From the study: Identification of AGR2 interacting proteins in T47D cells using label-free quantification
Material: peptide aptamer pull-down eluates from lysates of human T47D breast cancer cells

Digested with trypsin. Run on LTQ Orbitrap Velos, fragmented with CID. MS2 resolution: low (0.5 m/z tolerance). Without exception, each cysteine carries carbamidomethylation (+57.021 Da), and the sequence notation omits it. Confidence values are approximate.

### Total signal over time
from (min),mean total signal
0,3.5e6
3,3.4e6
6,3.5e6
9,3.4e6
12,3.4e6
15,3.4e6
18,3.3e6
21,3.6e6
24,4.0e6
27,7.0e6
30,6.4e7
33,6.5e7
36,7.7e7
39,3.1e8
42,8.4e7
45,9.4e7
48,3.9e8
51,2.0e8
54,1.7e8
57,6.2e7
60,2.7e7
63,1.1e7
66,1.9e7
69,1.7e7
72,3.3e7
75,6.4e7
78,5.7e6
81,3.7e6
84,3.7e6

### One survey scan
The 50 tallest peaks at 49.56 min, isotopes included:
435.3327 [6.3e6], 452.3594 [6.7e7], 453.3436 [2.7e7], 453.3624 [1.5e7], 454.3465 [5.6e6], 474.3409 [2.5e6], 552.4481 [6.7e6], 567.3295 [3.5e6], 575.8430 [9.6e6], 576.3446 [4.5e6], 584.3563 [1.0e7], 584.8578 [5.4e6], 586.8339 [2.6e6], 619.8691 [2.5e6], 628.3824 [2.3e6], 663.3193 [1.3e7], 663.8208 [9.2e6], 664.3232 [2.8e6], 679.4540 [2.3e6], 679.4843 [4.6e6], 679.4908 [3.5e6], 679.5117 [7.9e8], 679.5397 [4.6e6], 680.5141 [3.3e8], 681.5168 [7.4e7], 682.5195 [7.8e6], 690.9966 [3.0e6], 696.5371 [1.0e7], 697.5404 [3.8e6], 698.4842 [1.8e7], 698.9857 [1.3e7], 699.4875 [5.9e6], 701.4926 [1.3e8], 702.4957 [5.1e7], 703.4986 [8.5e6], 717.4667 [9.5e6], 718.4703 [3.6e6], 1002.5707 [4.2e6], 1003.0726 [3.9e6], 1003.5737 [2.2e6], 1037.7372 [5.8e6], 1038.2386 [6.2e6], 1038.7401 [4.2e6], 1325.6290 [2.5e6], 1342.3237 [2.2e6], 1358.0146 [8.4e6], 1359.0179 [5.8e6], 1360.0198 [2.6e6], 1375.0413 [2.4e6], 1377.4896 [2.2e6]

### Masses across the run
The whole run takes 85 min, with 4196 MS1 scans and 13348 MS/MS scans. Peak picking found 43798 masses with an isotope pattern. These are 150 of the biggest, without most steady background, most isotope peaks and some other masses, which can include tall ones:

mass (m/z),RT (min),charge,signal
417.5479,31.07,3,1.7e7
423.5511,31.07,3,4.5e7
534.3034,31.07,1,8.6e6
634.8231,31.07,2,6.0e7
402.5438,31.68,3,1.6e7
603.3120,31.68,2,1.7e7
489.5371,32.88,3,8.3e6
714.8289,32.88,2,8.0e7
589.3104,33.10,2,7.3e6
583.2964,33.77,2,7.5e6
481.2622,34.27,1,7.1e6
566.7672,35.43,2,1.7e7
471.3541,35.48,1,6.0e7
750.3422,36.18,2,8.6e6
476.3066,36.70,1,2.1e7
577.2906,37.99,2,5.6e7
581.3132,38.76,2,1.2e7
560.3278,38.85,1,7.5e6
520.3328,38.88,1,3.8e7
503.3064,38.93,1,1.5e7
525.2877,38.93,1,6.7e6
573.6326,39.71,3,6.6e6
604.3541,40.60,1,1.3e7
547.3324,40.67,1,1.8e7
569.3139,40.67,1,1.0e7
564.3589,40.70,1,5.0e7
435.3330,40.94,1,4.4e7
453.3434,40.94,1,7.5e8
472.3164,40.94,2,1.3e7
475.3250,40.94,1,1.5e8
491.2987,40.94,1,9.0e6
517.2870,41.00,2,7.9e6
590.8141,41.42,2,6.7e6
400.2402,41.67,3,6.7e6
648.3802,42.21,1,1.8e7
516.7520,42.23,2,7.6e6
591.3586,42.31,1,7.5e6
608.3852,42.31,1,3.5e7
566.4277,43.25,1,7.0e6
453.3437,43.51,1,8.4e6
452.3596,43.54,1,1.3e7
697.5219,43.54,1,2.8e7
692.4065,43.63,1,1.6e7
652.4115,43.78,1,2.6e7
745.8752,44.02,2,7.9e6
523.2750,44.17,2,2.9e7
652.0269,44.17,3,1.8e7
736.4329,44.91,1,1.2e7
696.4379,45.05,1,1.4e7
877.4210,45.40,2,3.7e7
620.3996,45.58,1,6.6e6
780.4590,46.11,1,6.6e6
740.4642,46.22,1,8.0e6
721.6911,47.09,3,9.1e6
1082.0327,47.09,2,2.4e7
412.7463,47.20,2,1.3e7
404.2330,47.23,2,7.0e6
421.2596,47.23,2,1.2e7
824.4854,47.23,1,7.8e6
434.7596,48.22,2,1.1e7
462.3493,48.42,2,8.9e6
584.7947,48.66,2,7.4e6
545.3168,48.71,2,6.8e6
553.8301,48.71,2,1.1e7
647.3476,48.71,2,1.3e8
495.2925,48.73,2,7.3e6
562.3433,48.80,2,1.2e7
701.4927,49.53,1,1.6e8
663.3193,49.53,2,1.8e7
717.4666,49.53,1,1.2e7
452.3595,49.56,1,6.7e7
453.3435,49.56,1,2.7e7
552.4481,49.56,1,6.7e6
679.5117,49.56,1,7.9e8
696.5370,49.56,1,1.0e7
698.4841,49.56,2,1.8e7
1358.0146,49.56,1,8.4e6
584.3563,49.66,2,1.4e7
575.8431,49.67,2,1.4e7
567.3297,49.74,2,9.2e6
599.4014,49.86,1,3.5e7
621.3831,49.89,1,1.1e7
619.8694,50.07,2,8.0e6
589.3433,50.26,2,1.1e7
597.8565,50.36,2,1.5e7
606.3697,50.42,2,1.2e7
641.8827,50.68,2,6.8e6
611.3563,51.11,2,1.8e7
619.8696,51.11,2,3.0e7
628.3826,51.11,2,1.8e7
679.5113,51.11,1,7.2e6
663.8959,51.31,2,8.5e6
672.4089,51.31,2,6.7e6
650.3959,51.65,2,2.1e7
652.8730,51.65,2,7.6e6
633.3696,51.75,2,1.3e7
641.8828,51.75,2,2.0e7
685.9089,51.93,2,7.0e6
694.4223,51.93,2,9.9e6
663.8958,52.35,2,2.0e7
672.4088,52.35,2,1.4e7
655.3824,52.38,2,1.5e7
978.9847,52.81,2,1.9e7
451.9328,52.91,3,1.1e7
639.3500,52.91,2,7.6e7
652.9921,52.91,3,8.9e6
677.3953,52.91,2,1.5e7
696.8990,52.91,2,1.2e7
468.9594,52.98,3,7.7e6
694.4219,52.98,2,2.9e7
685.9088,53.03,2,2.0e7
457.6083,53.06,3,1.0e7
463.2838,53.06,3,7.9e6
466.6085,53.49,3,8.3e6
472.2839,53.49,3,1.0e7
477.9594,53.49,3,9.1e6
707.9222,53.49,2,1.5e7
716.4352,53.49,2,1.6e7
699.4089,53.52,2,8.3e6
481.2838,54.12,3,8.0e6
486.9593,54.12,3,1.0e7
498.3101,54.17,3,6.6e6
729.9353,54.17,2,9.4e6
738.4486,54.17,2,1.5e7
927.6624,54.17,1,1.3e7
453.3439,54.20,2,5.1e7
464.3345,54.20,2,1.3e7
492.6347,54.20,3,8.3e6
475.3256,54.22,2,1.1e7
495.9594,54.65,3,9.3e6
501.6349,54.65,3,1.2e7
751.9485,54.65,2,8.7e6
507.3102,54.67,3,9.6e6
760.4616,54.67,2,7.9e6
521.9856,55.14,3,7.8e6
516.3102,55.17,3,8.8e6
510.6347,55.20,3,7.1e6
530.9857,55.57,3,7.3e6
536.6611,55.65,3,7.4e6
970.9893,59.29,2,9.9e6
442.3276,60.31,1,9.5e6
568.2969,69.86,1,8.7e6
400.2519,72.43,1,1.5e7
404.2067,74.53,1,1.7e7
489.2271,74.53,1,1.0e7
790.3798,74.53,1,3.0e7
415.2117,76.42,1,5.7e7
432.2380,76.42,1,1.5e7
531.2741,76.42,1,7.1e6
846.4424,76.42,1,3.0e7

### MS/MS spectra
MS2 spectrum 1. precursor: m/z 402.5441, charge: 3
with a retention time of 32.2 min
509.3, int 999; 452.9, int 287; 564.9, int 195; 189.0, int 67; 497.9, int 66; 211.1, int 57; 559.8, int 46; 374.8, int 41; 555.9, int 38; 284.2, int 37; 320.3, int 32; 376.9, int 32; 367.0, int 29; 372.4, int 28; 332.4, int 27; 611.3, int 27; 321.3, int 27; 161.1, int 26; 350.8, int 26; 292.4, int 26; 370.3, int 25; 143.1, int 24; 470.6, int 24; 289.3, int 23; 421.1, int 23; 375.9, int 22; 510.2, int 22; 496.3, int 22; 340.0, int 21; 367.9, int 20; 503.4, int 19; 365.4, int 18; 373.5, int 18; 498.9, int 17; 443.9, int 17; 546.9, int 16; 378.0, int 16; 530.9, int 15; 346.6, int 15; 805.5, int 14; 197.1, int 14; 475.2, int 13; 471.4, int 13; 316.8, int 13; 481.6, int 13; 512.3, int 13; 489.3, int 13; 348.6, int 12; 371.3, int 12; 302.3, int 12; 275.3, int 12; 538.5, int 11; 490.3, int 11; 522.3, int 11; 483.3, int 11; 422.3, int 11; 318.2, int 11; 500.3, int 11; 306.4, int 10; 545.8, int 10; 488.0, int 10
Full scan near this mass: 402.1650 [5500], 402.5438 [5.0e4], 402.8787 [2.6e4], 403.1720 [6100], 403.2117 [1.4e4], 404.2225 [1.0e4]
Peak labels: y4 496.3; y5 +D 611.3; y6++ +H 374.8; y8++ +VG 452.9; y9++ +L 509.3; y10++ +T 559.8; b2 +ST 189.0; b3-H2O 284.2; a2 161.1
Matches:
1. STLVGHDTFTK (0.99)
Source protein: Streptavidin (P22629, Streptomyces avidinii), a common contaminant

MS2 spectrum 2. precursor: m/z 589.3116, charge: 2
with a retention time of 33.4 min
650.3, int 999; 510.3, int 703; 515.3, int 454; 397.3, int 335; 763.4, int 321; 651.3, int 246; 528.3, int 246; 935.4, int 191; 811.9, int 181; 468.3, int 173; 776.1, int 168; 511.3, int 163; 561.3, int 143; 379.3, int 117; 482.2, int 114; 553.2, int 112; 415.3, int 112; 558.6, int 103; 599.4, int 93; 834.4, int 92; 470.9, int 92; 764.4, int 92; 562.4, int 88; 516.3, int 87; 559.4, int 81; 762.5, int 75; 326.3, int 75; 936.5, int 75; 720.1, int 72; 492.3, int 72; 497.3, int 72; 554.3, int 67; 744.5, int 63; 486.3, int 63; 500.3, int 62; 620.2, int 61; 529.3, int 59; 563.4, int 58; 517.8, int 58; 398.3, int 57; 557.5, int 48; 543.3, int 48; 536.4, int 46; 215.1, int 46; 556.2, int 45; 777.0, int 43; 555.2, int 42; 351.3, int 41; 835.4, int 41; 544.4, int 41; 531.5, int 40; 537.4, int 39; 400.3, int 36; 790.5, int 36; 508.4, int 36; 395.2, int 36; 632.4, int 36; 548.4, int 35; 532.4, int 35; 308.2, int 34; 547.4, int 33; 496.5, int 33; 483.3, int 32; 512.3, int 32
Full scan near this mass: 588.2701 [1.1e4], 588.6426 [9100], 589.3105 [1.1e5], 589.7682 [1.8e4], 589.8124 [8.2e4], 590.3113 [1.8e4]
Peak labels: y3 +TM(+15.99)K 395.2; y4 +S 482.2; y6 +AP 650.3; y7 +L 763.4; y8 +A 834.4; y9 +T 935.4; y9++ 468.3; b4 415.3; b5 +L 528.3; b6 +A 599.4; y5-H2O 561.3; y6-H2O 632.4; b4-H2O 397.3; b5-H2O 510.3; a2 215.1; a5 500.3; b4-H2O M+1 398.3; y4 M+1 483.3; b5-H2O M+1 511.3; b5 M+1 529.3; y6 M+1 651.3; y7 M+1 764.4; y8 M+1 835.4; y9 M+1 936.5
Matches:
1. EITALAPSTM(+15.99)K (0.99)
Source protein: Actin, cytoplasmic 2 (ACTG1, P63261) (or a close relative)

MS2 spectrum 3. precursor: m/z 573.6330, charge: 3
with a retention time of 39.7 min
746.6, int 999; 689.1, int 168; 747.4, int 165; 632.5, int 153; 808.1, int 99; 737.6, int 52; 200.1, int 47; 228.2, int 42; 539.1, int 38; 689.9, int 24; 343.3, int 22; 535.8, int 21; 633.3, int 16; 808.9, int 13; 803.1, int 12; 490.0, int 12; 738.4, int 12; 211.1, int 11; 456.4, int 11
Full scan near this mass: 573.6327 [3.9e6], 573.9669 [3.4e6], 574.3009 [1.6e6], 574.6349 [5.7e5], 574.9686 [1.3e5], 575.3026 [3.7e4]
Peak labels: y10++ 632.5; y11++ +I 689.1; y12++ +D 746.6; y13+++ +L 535.8; b2 +NL 228.2; b3 +D 343.3; b4 +I 456.4; y12-H2O++ 737.6; a2 200.1
Matches:
1. NLDIERPTYTNLNR (0.90)
Source protein: Tubulin alpha-1A chain (TUBA1A, Q71U36) (or a close relative)

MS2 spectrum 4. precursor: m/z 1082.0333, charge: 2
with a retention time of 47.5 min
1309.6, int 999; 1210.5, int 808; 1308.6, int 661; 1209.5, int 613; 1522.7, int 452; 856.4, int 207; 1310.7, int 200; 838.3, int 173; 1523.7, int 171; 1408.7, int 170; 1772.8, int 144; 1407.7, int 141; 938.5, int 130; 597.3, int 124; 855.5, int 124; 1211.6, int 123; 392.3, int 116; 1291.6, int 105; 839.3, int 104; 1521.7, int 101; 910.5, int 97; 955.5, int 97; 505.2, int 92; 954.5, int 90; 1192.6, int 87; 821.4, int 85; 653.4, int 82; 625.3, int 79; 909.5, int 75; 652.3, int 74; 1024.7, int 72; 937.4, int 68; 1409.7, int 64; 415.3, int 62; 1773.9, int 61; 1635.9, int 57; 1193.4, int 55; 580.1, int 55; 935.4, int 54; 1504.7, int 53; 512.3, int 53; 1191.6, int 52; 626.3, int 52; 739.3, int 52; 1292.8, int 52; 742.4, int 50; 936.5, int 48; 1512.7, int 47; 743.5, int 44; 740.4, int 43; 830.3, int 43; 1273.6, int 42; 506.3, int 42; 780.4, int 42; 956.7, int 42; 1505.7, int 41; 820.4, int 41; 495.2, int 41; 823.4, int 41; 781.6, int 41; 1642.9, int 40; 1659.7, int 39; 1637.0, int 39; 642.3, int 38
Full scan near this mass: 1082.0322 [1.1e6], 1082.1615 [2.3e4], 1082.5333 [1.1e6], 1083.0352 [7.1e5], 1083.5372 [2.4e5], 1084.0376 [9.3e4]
Peak labels: y4 392.3; y5 +I 505.2; y6 +F 652.3; y7 +Q 780.4; y8 +E 909.5; y11 +EGN 1209.5; y12 +V 1308.6; y13 +V 1407.7; y14 +N 1521.7; b4 415.3; b6 +NI 642.3; b8 +NV 855.5; b9 +V 954.5; y11-H2O 1191.6; y11-NH3 1192.6; y12-NH3 1291.6; y14-NH3 1504.7; b5-NH3 512.3; b6-NH3 625.3; b7-NH3 739.3; b8-NH3 838.3; b9-NH3 937.4; y5 M+1 506.3; b8-NH3 M+1 839.3; y11-NH3 M+1 1193.4; y12-NH3 M+1 1292.8; y14-NH3 M+1 1505.7
Matches:
1. LGEDNINVVEGNEQFISASK (0.99)
Source protein: Serine protease 1 (PRSS1, P00760, Bos taurus), a common contaminant

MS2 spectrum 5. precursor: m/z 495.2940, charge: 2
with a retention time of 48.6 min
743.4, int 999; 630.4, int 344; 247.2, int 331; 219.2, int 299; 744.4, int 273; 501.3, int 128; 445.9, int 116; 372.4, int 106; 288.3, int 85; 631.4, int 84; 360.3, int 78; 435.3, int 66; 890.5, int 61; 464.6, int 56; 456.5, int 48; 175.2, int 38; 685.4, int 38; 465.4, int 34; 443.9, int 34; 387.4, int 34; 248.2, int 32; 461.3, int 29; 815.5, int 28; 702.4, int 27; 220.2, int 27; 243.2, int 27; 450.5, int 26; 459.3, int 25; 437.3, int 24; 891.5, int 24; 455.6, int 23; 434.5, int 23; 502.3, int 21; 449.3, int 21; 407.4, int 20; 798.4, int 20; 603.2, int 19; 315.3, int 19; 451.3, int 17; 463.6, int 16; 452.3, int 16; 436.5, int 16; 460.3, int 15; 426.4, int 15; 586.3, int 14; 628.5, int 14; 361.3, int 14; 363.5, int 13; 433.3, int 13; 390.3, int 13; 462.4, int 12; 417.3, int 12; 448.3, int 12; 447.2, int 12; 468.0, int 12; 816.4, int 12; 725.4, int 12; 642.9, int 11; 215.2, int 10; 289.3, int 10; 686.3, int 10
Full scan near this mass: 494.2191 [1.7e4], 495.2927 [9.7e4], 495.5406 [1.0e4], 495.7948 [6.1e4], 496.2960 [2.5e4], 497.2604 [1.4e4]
Peak labels: y1 +R 175.2; y2 +I 288.3; y3 +V 387.4; y4 +N 501.3; y5 +E 630.4; y6 +L 743.4; y6++ 372.4; y7 +F 890.5; y7++ 445.9; b2 +VF 247.2; b3 +L 360.3; b6 +ENV 702.4; b7 +I 815.5; b6-NH3 685.4; b7-NH3 798.4; a2 219.2; a4 461.3; b3 M+1 361.3; y4 M+1 502.3; y5 M+1 631.4; b6-NH3 M+1 686.3; y6 M+1 744.4; b7 M+1 816.4; y7 M+1 891.5
Matches:
1. VFLENVIR (0.99)
Source protein: Histone H4 (H4C1, P62805)

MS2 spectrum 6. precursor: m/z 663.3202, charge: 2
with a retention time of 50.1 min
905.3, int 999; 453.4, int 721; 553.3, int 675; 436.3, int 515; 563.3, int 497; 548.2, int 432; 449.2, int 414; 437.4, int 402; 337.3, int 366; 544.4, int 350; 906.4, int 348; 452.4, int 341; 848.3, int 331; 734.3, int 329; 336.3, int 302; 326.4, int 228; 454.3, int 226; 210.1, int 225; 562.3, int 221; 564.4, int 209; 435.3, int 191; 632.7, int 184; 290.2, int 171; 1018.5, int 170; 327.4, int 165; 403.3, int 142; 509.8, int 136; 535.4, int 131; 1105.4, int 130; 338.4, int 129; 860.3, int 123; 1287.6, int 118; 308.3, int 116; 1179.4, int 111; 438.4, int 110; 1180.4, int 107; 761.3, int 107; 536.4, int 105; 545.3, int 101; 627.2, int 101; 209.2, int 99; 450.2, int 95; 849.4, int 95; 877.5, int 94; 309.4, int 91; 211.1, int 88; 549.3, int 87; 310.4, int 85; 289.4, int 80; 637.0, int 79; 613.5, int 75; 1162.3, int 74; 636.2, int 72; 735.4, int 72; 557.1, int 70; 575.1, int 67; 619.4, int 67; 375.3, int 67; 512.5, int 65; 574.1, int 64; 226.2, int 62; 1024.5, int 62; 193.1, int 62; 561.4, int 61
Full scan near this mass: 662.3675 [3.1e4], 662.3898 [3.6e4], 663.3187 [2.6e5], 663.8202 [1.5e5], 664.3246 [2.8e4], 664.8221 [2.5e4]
Peak labels: y3 +AAK 289.4; y4 +C 449.2; y5 +V 548.2; y6 +W 734.3; y7 +N 848.3; y8 +G 905.3; y8++ 453.4; y9 +L 1018.5; y9++ 509.8; y10 +S 1105.4; y10++ 553.3; b8 877.5; b11 +CAA 1179.4; b3-H2O 290.2; b4-H2O 403.3; b6-H2O 574.1; b6-NH3 575.1; b7-NH3 761.3; b8-NH3 860.3; b11-NH3 1162.3; a2 193.1; y5 M+1 549.3; y6 M+1 735.4; y7 M+1 849.4; y8 M+1 906.4
Matches:
1. GYSLGNWVCAAK (0.99)
Source protein: Lysozyme C (LYZ, P00698, Gallus gallus), a common contaminant

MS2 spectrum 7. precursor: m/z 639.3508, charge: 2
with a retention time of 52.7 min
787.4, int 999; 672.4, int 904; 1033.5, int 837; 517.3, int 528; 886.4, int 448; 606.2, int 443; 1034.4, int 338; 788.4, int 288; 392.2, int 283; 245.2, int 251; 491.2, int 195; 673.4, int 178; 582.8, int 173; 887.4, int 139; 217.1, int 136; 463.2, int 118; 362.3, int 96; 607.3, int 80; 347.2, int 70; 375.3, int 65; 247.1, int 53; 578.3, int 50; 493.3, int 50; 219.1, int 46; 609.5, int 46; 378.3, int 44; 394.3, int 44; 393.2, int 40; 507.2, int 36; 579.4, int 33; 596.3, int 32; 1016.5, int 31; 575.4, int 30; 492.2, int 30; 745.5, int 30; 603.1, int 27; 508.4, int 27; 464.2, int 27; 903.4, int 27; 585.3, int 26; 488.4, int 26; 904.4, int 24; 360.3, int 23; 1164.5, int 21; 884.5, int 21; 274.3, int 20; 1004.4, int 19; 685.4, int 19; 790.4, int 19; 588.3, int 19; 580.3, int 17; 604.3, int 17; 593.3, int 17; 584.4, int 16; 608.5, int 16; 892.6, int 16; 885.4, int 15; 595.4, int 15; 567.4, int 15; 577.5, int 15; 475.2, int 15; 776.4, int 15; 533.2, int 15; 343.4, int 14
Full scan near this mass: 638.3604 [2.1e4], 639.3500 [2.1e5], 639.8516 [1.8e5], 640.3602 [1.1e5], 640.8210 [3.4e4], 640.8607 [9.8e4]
Peak labels: y3 +TVR 375.3; y4 +L 488.4; y5 +S 575.4; y6 +P 672.4; y7 +D 787.4; y7++ 394.3; y8 +V 886.4; y9 +F 1033.5; y9++ 517.3; y10 +M 1164.5; y10++ 582.8; b2 +IM 245.2; b3 +F 392.2; b4 +V 491.2; b5 +D 606.2; b8 +PSL 903.4; b9 +T 1004.4; y9-NH3 1016.5; b5-H2O 588.3; a2 217.1; a4 463.2; a5 578.3; b3 M+1 393.2; b4 M+1 492.2; b5 M+1 607.3; y6 M+1 673.4; y7 M+1 788.4; y8 M+1 887.4; y9 M+1 1034.4
Matches:
1. IMFVDPSLTVR (0.99)
Source protein: Anterior gradient protein 2 homolog (AGR2, O95994) (or a close relative)

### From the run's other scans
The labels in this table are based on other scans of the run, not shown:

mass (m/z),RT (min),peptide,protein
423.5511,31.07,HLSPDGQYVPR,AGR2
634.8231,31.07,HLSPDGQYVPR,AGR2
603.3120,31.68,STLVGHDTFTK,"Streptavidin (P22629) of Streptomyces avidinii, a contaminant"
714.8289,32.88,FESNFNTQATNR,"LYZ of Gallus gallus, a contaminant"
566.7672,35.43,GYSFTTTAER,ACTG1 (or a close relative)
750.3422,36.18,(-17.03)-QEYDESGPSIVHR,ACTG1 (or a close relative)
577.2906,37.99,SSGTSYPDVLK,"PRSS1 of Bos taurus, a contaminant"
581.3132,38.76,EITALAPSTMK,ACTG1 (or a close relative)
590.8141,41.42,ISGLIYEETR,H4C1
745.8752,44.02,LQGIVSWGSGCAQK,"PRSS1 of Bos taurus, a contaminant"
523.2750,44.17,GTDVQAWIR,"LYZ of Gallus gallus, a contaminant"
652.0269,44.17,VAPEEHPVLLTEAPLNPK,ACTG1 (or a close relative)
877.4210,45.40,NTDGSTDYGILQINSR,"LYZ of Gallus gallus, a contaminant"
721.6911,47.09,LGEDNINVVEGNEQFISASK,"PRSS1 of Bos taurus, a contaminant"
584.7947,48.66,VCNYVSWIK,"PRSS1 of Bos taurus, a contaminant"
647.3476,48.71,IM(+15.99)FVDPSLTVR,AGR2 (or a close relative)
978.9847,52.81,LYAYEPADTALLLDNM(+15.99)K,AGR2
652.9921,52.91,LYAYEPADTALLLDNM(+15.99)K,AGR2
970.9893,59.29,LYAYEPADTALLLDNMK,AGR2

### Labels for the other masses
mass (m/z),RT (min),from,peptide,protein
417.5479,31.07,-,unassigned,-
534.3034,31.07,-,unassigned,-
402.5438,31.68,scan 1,STLVGHDTFTK,"Streptavidin (P22629) of Streptomyces avidinii, a contaminant"
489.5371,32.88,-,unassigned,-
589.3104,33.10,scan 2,EITALAPSTM(+15.99)K,ACTG1 (or a close relative)
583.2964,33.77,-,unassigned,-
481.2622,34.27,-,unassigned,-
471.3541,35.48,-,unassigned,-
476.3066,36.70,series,"likely an ethoxylated polymer, in a series 44.026 Da apart in neutral mass",-
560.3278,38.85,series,"likely an ethoxylated polymer, in a series 44.026 Da apart in neutral mass",-
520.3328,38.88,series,"likely an ethoxylated polymer, in a series 44.026 Da apart in neutral mass",-
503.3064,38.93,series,"likely an ethoxylated polymer, in a series 44.026 Da apart in neutral mass",-
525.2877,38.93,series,"likely an ethoxylated polymer, in a series 44.026 Da apart in neutral mass",-
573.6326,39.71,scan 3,NLDIERPTYTNLNR,TUBA1A (or a close relative)
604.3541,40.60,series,"likely an ethoxylated polymer, in a series 44.026 Da apart in neutral mass",-
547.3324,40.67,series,"likely an ethoxylated polymer, in a series 44.026 Da apart in neutral mass",-
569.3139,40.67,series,"likely an ethoxylated polymer, in a series 44.026 Da apart in neutral mass",-
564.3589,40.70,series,"likely an ethoxylated polymer, in a series 44.026 Da apart in neutral mass",-
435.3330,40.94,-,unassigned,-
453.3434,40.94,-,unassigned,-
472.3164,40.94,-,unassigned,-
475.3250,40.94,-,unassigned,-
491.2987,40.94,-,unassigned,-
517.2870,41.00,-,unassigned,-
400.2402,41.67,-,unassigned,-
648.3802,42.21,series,"likely an ethoxylated polymer, in a series 44.026 Da apart in neutral mass",-
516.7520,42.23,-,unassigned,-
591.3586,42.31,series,"likely an ethoxylated polymer, in a series 44.026 Da apart in neutral mass",-
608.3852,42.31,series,"likely an ethoxylated polymer, in a series 44.026 Da apart in neutral mass",-
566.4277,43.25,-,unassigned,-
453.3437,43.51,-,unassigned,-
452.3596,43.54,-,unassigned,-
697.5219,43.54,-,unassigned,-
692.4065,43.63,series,"likely an ethoxylated polymer, in a series 44.026 Da apart in neutral mass",-
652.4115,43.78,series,"likely an ethoxylated polymer, in a series 44.026 Da apart in neutral mass",-
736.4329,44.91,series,"likely an ethoxylated polymer, in a series 44.026 Da apart in neutral mass",-
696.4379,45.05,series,"likely an ethoxylated polymer, in a series 44.026 Da apart in neutral mass",-
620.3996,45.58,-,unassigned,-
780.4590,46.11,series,"likely an ethoxylated polymer, in a series 44.026 Da apart in neutral mass",-
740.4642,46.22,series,"likely an ethoxylated polymer, in a series 44.026 Da apart in neutral mass",-
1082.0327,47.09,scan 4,LGEDNINVVEGNEQFISASK,"PRSS1 of Bos taurus, a contaminant"
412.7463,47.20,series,"likely an ethoxylated polymer, in a series 44.026 Da apart in neutral mass",-
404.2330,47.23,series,"likely an ethoxylated polymer, in a series 44.026 Da apart in neutral mass",-
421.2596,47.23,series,"likely an ethoxylated polymer, in a series 44.026 Da apart in neutral mass",-
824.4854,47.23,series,"likely an ethoxylated polymer, in a series 44.026 Da apart in neutral mass",-
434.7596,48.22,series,"likely an ethoxylated polymer, in a series 44.026 Da apart in neutral mass",-
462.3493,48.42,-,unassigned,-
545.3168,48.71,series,"likely an ethoxylated polymer, in a series 44.026 Da apart in neutral mass",-
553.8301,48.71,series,"likely an ethoxylated polymer, in a series 44.026 Da apart in neutral mass",-
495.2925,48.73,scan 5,VFLENVIR,H4C1
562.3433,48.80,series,"likely an ethoxylated polymer, in a series 44.026 Da apart in neutral mass",-
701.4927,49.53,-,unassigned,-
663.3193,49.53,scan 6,GYSLGNWVCAAK,"LYZ of Gallus gallus, a contaminant"
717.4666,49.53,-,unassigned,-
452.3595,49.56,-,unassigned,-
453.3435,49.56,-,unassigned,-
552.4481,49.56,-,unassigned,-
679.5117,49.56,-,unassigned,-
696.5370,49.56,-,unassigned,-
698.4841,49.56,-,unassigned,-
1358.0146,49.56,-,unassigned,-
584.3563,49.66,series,"likely an ethoxylated polymer, in a series 44.026 Da apart in neutral mass",-
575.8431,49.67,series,"likely an ethoxylated polymer, in a series 44.026 Da apart in neutral mass",-
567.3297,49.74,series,"likely an ethoxylated polymer, in a series 44.026 Da apart in neutral mass",-
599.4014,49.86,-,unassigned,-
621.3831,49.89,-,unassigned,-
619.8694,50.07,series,"likely an ethoxylated polymer, in a series 44.026 Da apart in neutral mass",-
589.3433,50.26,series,"likely an ethoxylated polymer, in a series 44.026 Da apart in neutral mass",-
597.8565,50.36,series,"likely an ethoxylated polymer, in a series 44.026 Da apart in neutral mass",-
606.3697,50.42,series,"likely an ethoxylated polymer, in a series 44.026 Da apart in neutral mass",-
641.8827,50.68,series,"likely an ethoxylated polymer, in a series 44.026 Da apart in neutral mass",-
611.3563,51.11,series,"likely an ethoxylated polymer, in a series 44.026 Da apart in neutral mass",-
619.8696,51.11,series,"likely an ethoxylated polymer, in a series 44.026 Da apart in neutral mass",-
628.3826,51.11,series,"likely an ethoxylated polymer, in a series 44.026 Da apart in neutral mass",-
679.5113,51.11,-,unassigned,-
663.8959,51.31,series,"likely an ethoxylated polymer, in a series 44.026 Da apart in neutral mass",-
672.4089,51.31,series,"likely an ethoxylated polymer, in a series 44.026 Da apart in neutral mass",-
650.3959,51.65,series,"likely an ethoxylated polymer, in a series 44.026 Da apart in neutral mass",-
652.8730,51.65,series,"likely an ethoxylated polymer, in a series 44.026 Da apart in neutral mass",-
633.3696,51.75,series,"likely an ethoxylated polymer, in a series 44.026 Da apart in neutral mass",-
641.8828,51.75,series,"likely an ethoxylated polymer, in a series 44.026 Da apart in neutral mass",-
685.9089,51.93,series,"likely an ethoxylated polymer, in a series 44.026 Da apart in neutral mass",-
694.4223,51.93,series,"likely an ethoxylated polymer, in a series 44.026 Da apart in neutral mass",-
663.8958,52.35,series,"likely an ethoxylated polymer, in a series 44.026 Da apart in neutral mass",-
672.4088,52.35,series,"likely an ethoxylated polymer, in a series 44.026 Da apart in neutral mass",-
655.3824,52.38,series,"likely an ethoxylated polymer, in a series 44.026 Da apart in neutral mass",-
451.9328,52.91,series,"likely an ethoxylated polymer, in a series 44.026 Da apart in neutral mass",-
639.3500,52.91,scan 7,IMFVDPSLTVR,AGR2 (or a close relative)
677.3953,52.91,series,"likely an ethoxylated polymer, in a series 44.026 Da apart in neutral mass",-
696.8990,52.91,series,"likely an ethoxylated polymer, in a series 44.026 Da apart in neutral mass",-
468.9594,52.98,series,"likely an ethoxylated polymer, in a series 44.026 Da apart in neutral mass",-
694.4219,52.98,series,"likely an ethoxylated polymer, in a series 44.026 Da apart in neutral mass",-
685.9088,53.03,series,"likely an ethoxylated polymer, in a series 44.026 Da apart in neutral mass",-
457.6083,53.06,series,"likely an ethoxylated polymer, in a series 44.026 Da apart in neutral mass",-
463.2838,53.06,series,"likely an ethoxylated polymer, in a series 44.026 Da apart in neutral mass",-
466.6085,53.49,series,"likely an ethoxylated polymer, in a series 44.026 Da apart in neutral mass",-
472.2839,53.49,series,"likely an ethoxylated polymer, in a series 44.026 Da apart in neutral mass",-
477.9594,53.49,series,"likely an ethoxylated polymer, in a series 44.026 Da apart in neutral mass",-
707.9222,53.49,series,"likely an ethoxylated polymer, in a series 44.026 Da apart in neutral mass",-
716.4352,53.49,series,"likely an ethoxylated polymer, in a series 44.026 Da apart in neutral mass",-
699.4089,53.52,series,"likely an ethoxylated polymer, in a series 44.026 Da apart in neutral mass",-
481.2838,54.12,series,"likely an ethoxylated polymer, in a series 44.026 Da apart in neutral mass",-
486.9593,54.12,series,"likely an ethoxylated polymer, in a series 44.026 Da apart in neutral mass",-
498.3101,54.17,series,"likely an ethoxylated polymer, in a series 44.026 Da apart in neutral mass",-
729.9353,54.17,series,"likely an ethoxylated polymer, in a series 44.026 Da apart in neutral mass",-
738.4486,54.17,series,"likely an ethoxylated polymer, in a series 44.026 Da apart in neutral mass",-
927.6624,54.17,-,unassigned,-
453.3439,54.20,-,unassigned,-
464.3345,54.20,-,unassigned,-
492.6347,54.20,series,"likely an ethoxylated polymer, in a series 44.026 Da apart in neutral mass",-
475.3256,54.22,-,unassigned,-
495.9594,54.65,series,"likely an ethoxylated polymer, in a series 44.026 Da apart in neutral mass",-
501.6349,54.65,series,"likely an ethoxylated polymer, in a series 44.026 Da apart in neutral mass",-
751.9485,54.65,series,"likely an ethoxylated polymer, in a series 44.026 Da apart in neutral mass",-
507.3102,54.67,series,"likely an ethoxylated polymer, in a series 44.026 Da apart in neutral mass",-
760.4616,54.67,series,"likely an ethoxylated polymer, in a series 44.026 Da apart in neutral mass",-
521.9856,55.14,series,"likely an ethoxylated polymer, in a series 44.026 Da apart in neutral mass",-
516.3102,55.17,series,"likely an ethoxylated polymer, in a series 44.026 Da apart in neutral mass",-
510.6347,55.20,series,"likely an ethoxylated polymer, in a series 44.026 Da apart in neutral mass",-
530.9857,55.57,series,"likely an ethoxylated polymer, in a series 44.026 Da apart in neutral mass",-
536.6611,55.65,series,"likely an ethoxylated polymer, in a series 44.026 Da apart in neutral mass",-
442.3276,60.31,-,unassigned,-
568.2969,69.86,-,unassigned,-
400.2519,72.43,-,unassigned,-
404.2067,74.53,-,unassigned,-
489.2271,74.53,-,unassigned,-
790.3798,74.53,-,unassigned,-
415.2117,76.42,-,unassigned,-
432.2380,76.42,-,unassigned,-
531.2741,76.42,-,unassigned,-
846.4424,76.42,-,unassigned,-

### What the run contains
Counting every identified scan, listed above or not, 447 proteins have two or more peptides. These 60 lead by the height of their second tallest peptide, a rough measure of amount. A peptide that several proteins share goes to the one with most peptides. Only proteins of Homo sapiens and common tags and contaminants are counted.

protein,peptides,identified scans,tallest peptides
"Anterior gradient protein 2 homolog (AGR2, O95994)",28,109,1.3e8 6.0e7 1.9e7
"Lysozyme C (LYZ, P00698, Gallus gallus), a common contaminant",22,73,8.0e7 3.7e7 2.9e7
"Serine protease 1 (PRSS1, P00760, Bos taurus), a common contaminant",17,51,5.6e7 2.4e7 7.9e6
"Actin, cytoplasmic 2 (ACTG1, P63261)",24,62,1.8e7 1.7e7 1.3e7
"Streptavidin (P22629, Streptomyces avidinii), a common contaminant",10,33,3.6e7 1.7e7 4.3e6
"Tubulin alpha-1A chain (TUBA1A, Q71U36) (or a close relative)",14,29,8.7e6 7.7e6 6.6e6
"Histone H4 (H4C1, P62805)",6,11,9.5e6 7.3e6 6.7e6
"Histone H2B type 1-D (H2BC5, P58876) (or a close relative)",6,13,1.6e7 5.9e6 1.1e6
"Keratin, type II cytoskeletal 1 (KRT1, P04264), a common contaminant",33,63,1.1e7 5.6e6 5.2e6
"ATP synthase F(1) complex subunit alpha, mitochondrial (ATP5F1A, P25705)",23,32,5.7e6 5.1e6 3.3e6
"Heat shock protein HSP 90-beta (HSP90AB1, P08238)",25,38,5.2e6 3.8e6 1.9e6
"Keratin, type I cytoskeletal 10 (KRT10, P13645), a common contaminant",17,29,5.3e6 3.6e6 3.4e6
"Tubulin beta-4B chain (TUBB4B, P68371)",20,45,3.2e6 3.0e6 2.6e6
"Keratin, type I cytoskeletal 19 (KRT19, P08727)",17,25,3.4e6 2.9e6 1.5e6
"Cofilin-1 (CFL1, P23528)",8,13,3.5e6 2.9e6 7.5e5
"Heat shock cognate 71 kDa protein (HSPA8, P11142)",19,36,4.5e6 2.6e6 1.1e6
"Keratin, type I cytoskeletal 9 (KRT9, P35527), a common contaminant",24,43,3.6e6 2.4e6 2.3e6
"Glyceraldehyde-3-phosphate dehydrogenase (GAPDH, P04406)",10,17,2.5e6 2.4e6 1.8e6
"Tubulin beta chain (TUBB, P07437)",3,7,5.1e6 2.3e6 5.6e5
"Pyruvate kinase PKM (PKM, P14618)",17,24,2.5e6 2.2e6 1.7e6
"Heat shock protein beta-1 (HSPB1, P04792)",11,28,2.9e6 2.1e6 2.0e6
"ATP synthase F(1) complex subunit beta, mitochondrial (ATP5F1B, P06576)",19,39,2.1e6 2.0e6 1.4e6
"GTP-binding nuclear protein Ran (RAN, P62826)",7,8,2.3e6 2.0e6 1.5e6
"Histone H1.4 (H1-4, P10412)",9,16,2.1e6 1.6e6 1.5e6
"Stress-70 protein, mitochondrial (HSPA9, P38646)",20,25,1.4e6 1.4e6 1.1e6
"Heat shock protein HSP 90-alpha (HSP90AA1, P07900)",11,14,1.5e6 1.4e6 1.1e6
"Elongation factor 1-alpha 1 (EEF1A1, P68104) (or a close relative)",8,13,5.5e6 1.4e6 1.4e6
"ADP/ATP translocase 2 (SLC25A5, P05141)",6,6,1.8e6 1.3e6 6.1e5
"Keratin, type II cytoskeletal 8 (KRT8, P05787)",16,23,1.5e6 1.2e6 1.1e6
"Small ribosomal subunit protein uS3 (RPS3, P23396)",10,15,1.2e6 1.2e6 7.1e5
"Eukaryotic initiation factor 4A-I (EIF4A1, P60842)",14,22,1.5e6 1.0e6 9.8e5
"Aspartate aminotransferase, cytoplasmic (GOT1, P17174)",10,16,1.0e6 1.0e6 1.0e6
"Keratin, type II cytoskeletal 2 epidermal (KRT2, P35908), a common contaminant",12,19,1.1e6 9.4e5 7.7e5
"Keratin, type II cytoskeletal 6A (KRT6A, P02538), a common contaminant",7,7,1.1e6 9.0e5 7.4e5
"Histone H2A type 1-A (H2AC1, Q96QV6) (or a close relative)",3,6,1.4e7 9.0e5 1.8e4
"Small ribosomal subunit protein RACK1 (RACK1, P63244)",14,22,1.3e6 8.8e5 7.9e5
"Large ribosomal subunit protein eL27 (RPL27, P61353)",3,5,1.0e6 8.7e5 4.3e5
"Alpha-enolase (ENO1, P06733)",10,12,9.9e5 8.1e5 5.6e5
"Transferrin receptor protein 1 (TFRC, P02786)",18,22,9.3e5 7.9e5 4.2e5
"Small ribosomal subunit protein uS13 (RPS18, P62269)",4,6,1.0e6 7.9e5 3.6e5
"Large ribosomal subunit protein uL11 (RPL12, P30050)",5,9,1.1e6 7.8e5 2.7e5
"Keratin, type II cytoskeletal 5 (KRT5, P13647), a common contaminant",8,9,1.6e6 7.7e5 7.1e5
"Trifunctional enzyme subunit beta, mitochondrial (HADHB, P55084)",12,16,9.2e5 7.4e5 7.4e5
"ADP-ribosylation factor 1 (ARF1, P84077) (or a close relative)",4,8,1.1e6 7.2e5 3.4e5
"6-phosphogluconate dehydrogenase, decarboxylating (PGD, P52209)",7,7,7.7e5 6.7e5 4.4e5
"Elongation factor 2 (EEF2, P13639)",12,13,8.1e5 6.6e5 5.1e5
"Protein SET (SET, Q01105)",5,6,1.2e6 6.6e5 5.5e5
"Heat shock 70 kDa protein 1A (HSPA1A, P0DMV8)",13,19,7.1e5 6.5e5 3.6e5
"Elongation factor 1-gamma (EEF1G, P26641)",6,7,8.3e5 6.5e5 5.0e5
"L-lactate dehydrogenase A chain (LDHA, P00338)",6,8,1.4e6 6.1e5 1.6e5
"14-3-3 protein epsilon (YWHAE, P62258)",6,6,1.5e6 5.9e5 5.0e5
"Cyclin-dependent kinase 1 (CDK1, P06493)",3,4,6.4e5 5.9e5 2.5e5
"Fructose-bisphosphate aldolase A (ALDOA, P04075)",7,13,6.2e5 5.8e5 1.8e5
"Macrophage migration inhibitory factor (MIF, P14174)",2,3,2.0e6 5.8e5
"Destrin (DSTN, P60981)",3,4,5.7e5 5.4e5 8.2e4
"Isocitrate dehydrogenase [NADP], mitochondrial (IDH2, P48735)",9,19,5.6e5 5.0e5 3.6e5
"Large ribosomal subunit protein eL8 (RPL7A, P62424)",4,6,6.9e5 4.9e5 1.5e5
"Large ribosomal subunit protein uL23 (RPL23A, P62750)",3,3,1.8e6 4.9e5 2.9e5
"Keratin, type I cytoskeletal 16 (KRT16, P08779), a common contaminant",10,11,1.5e6 4.8e5 3.4e5
"Nucleophosmin (NPM1, P06748)",2,4,1.6e6 4.8e5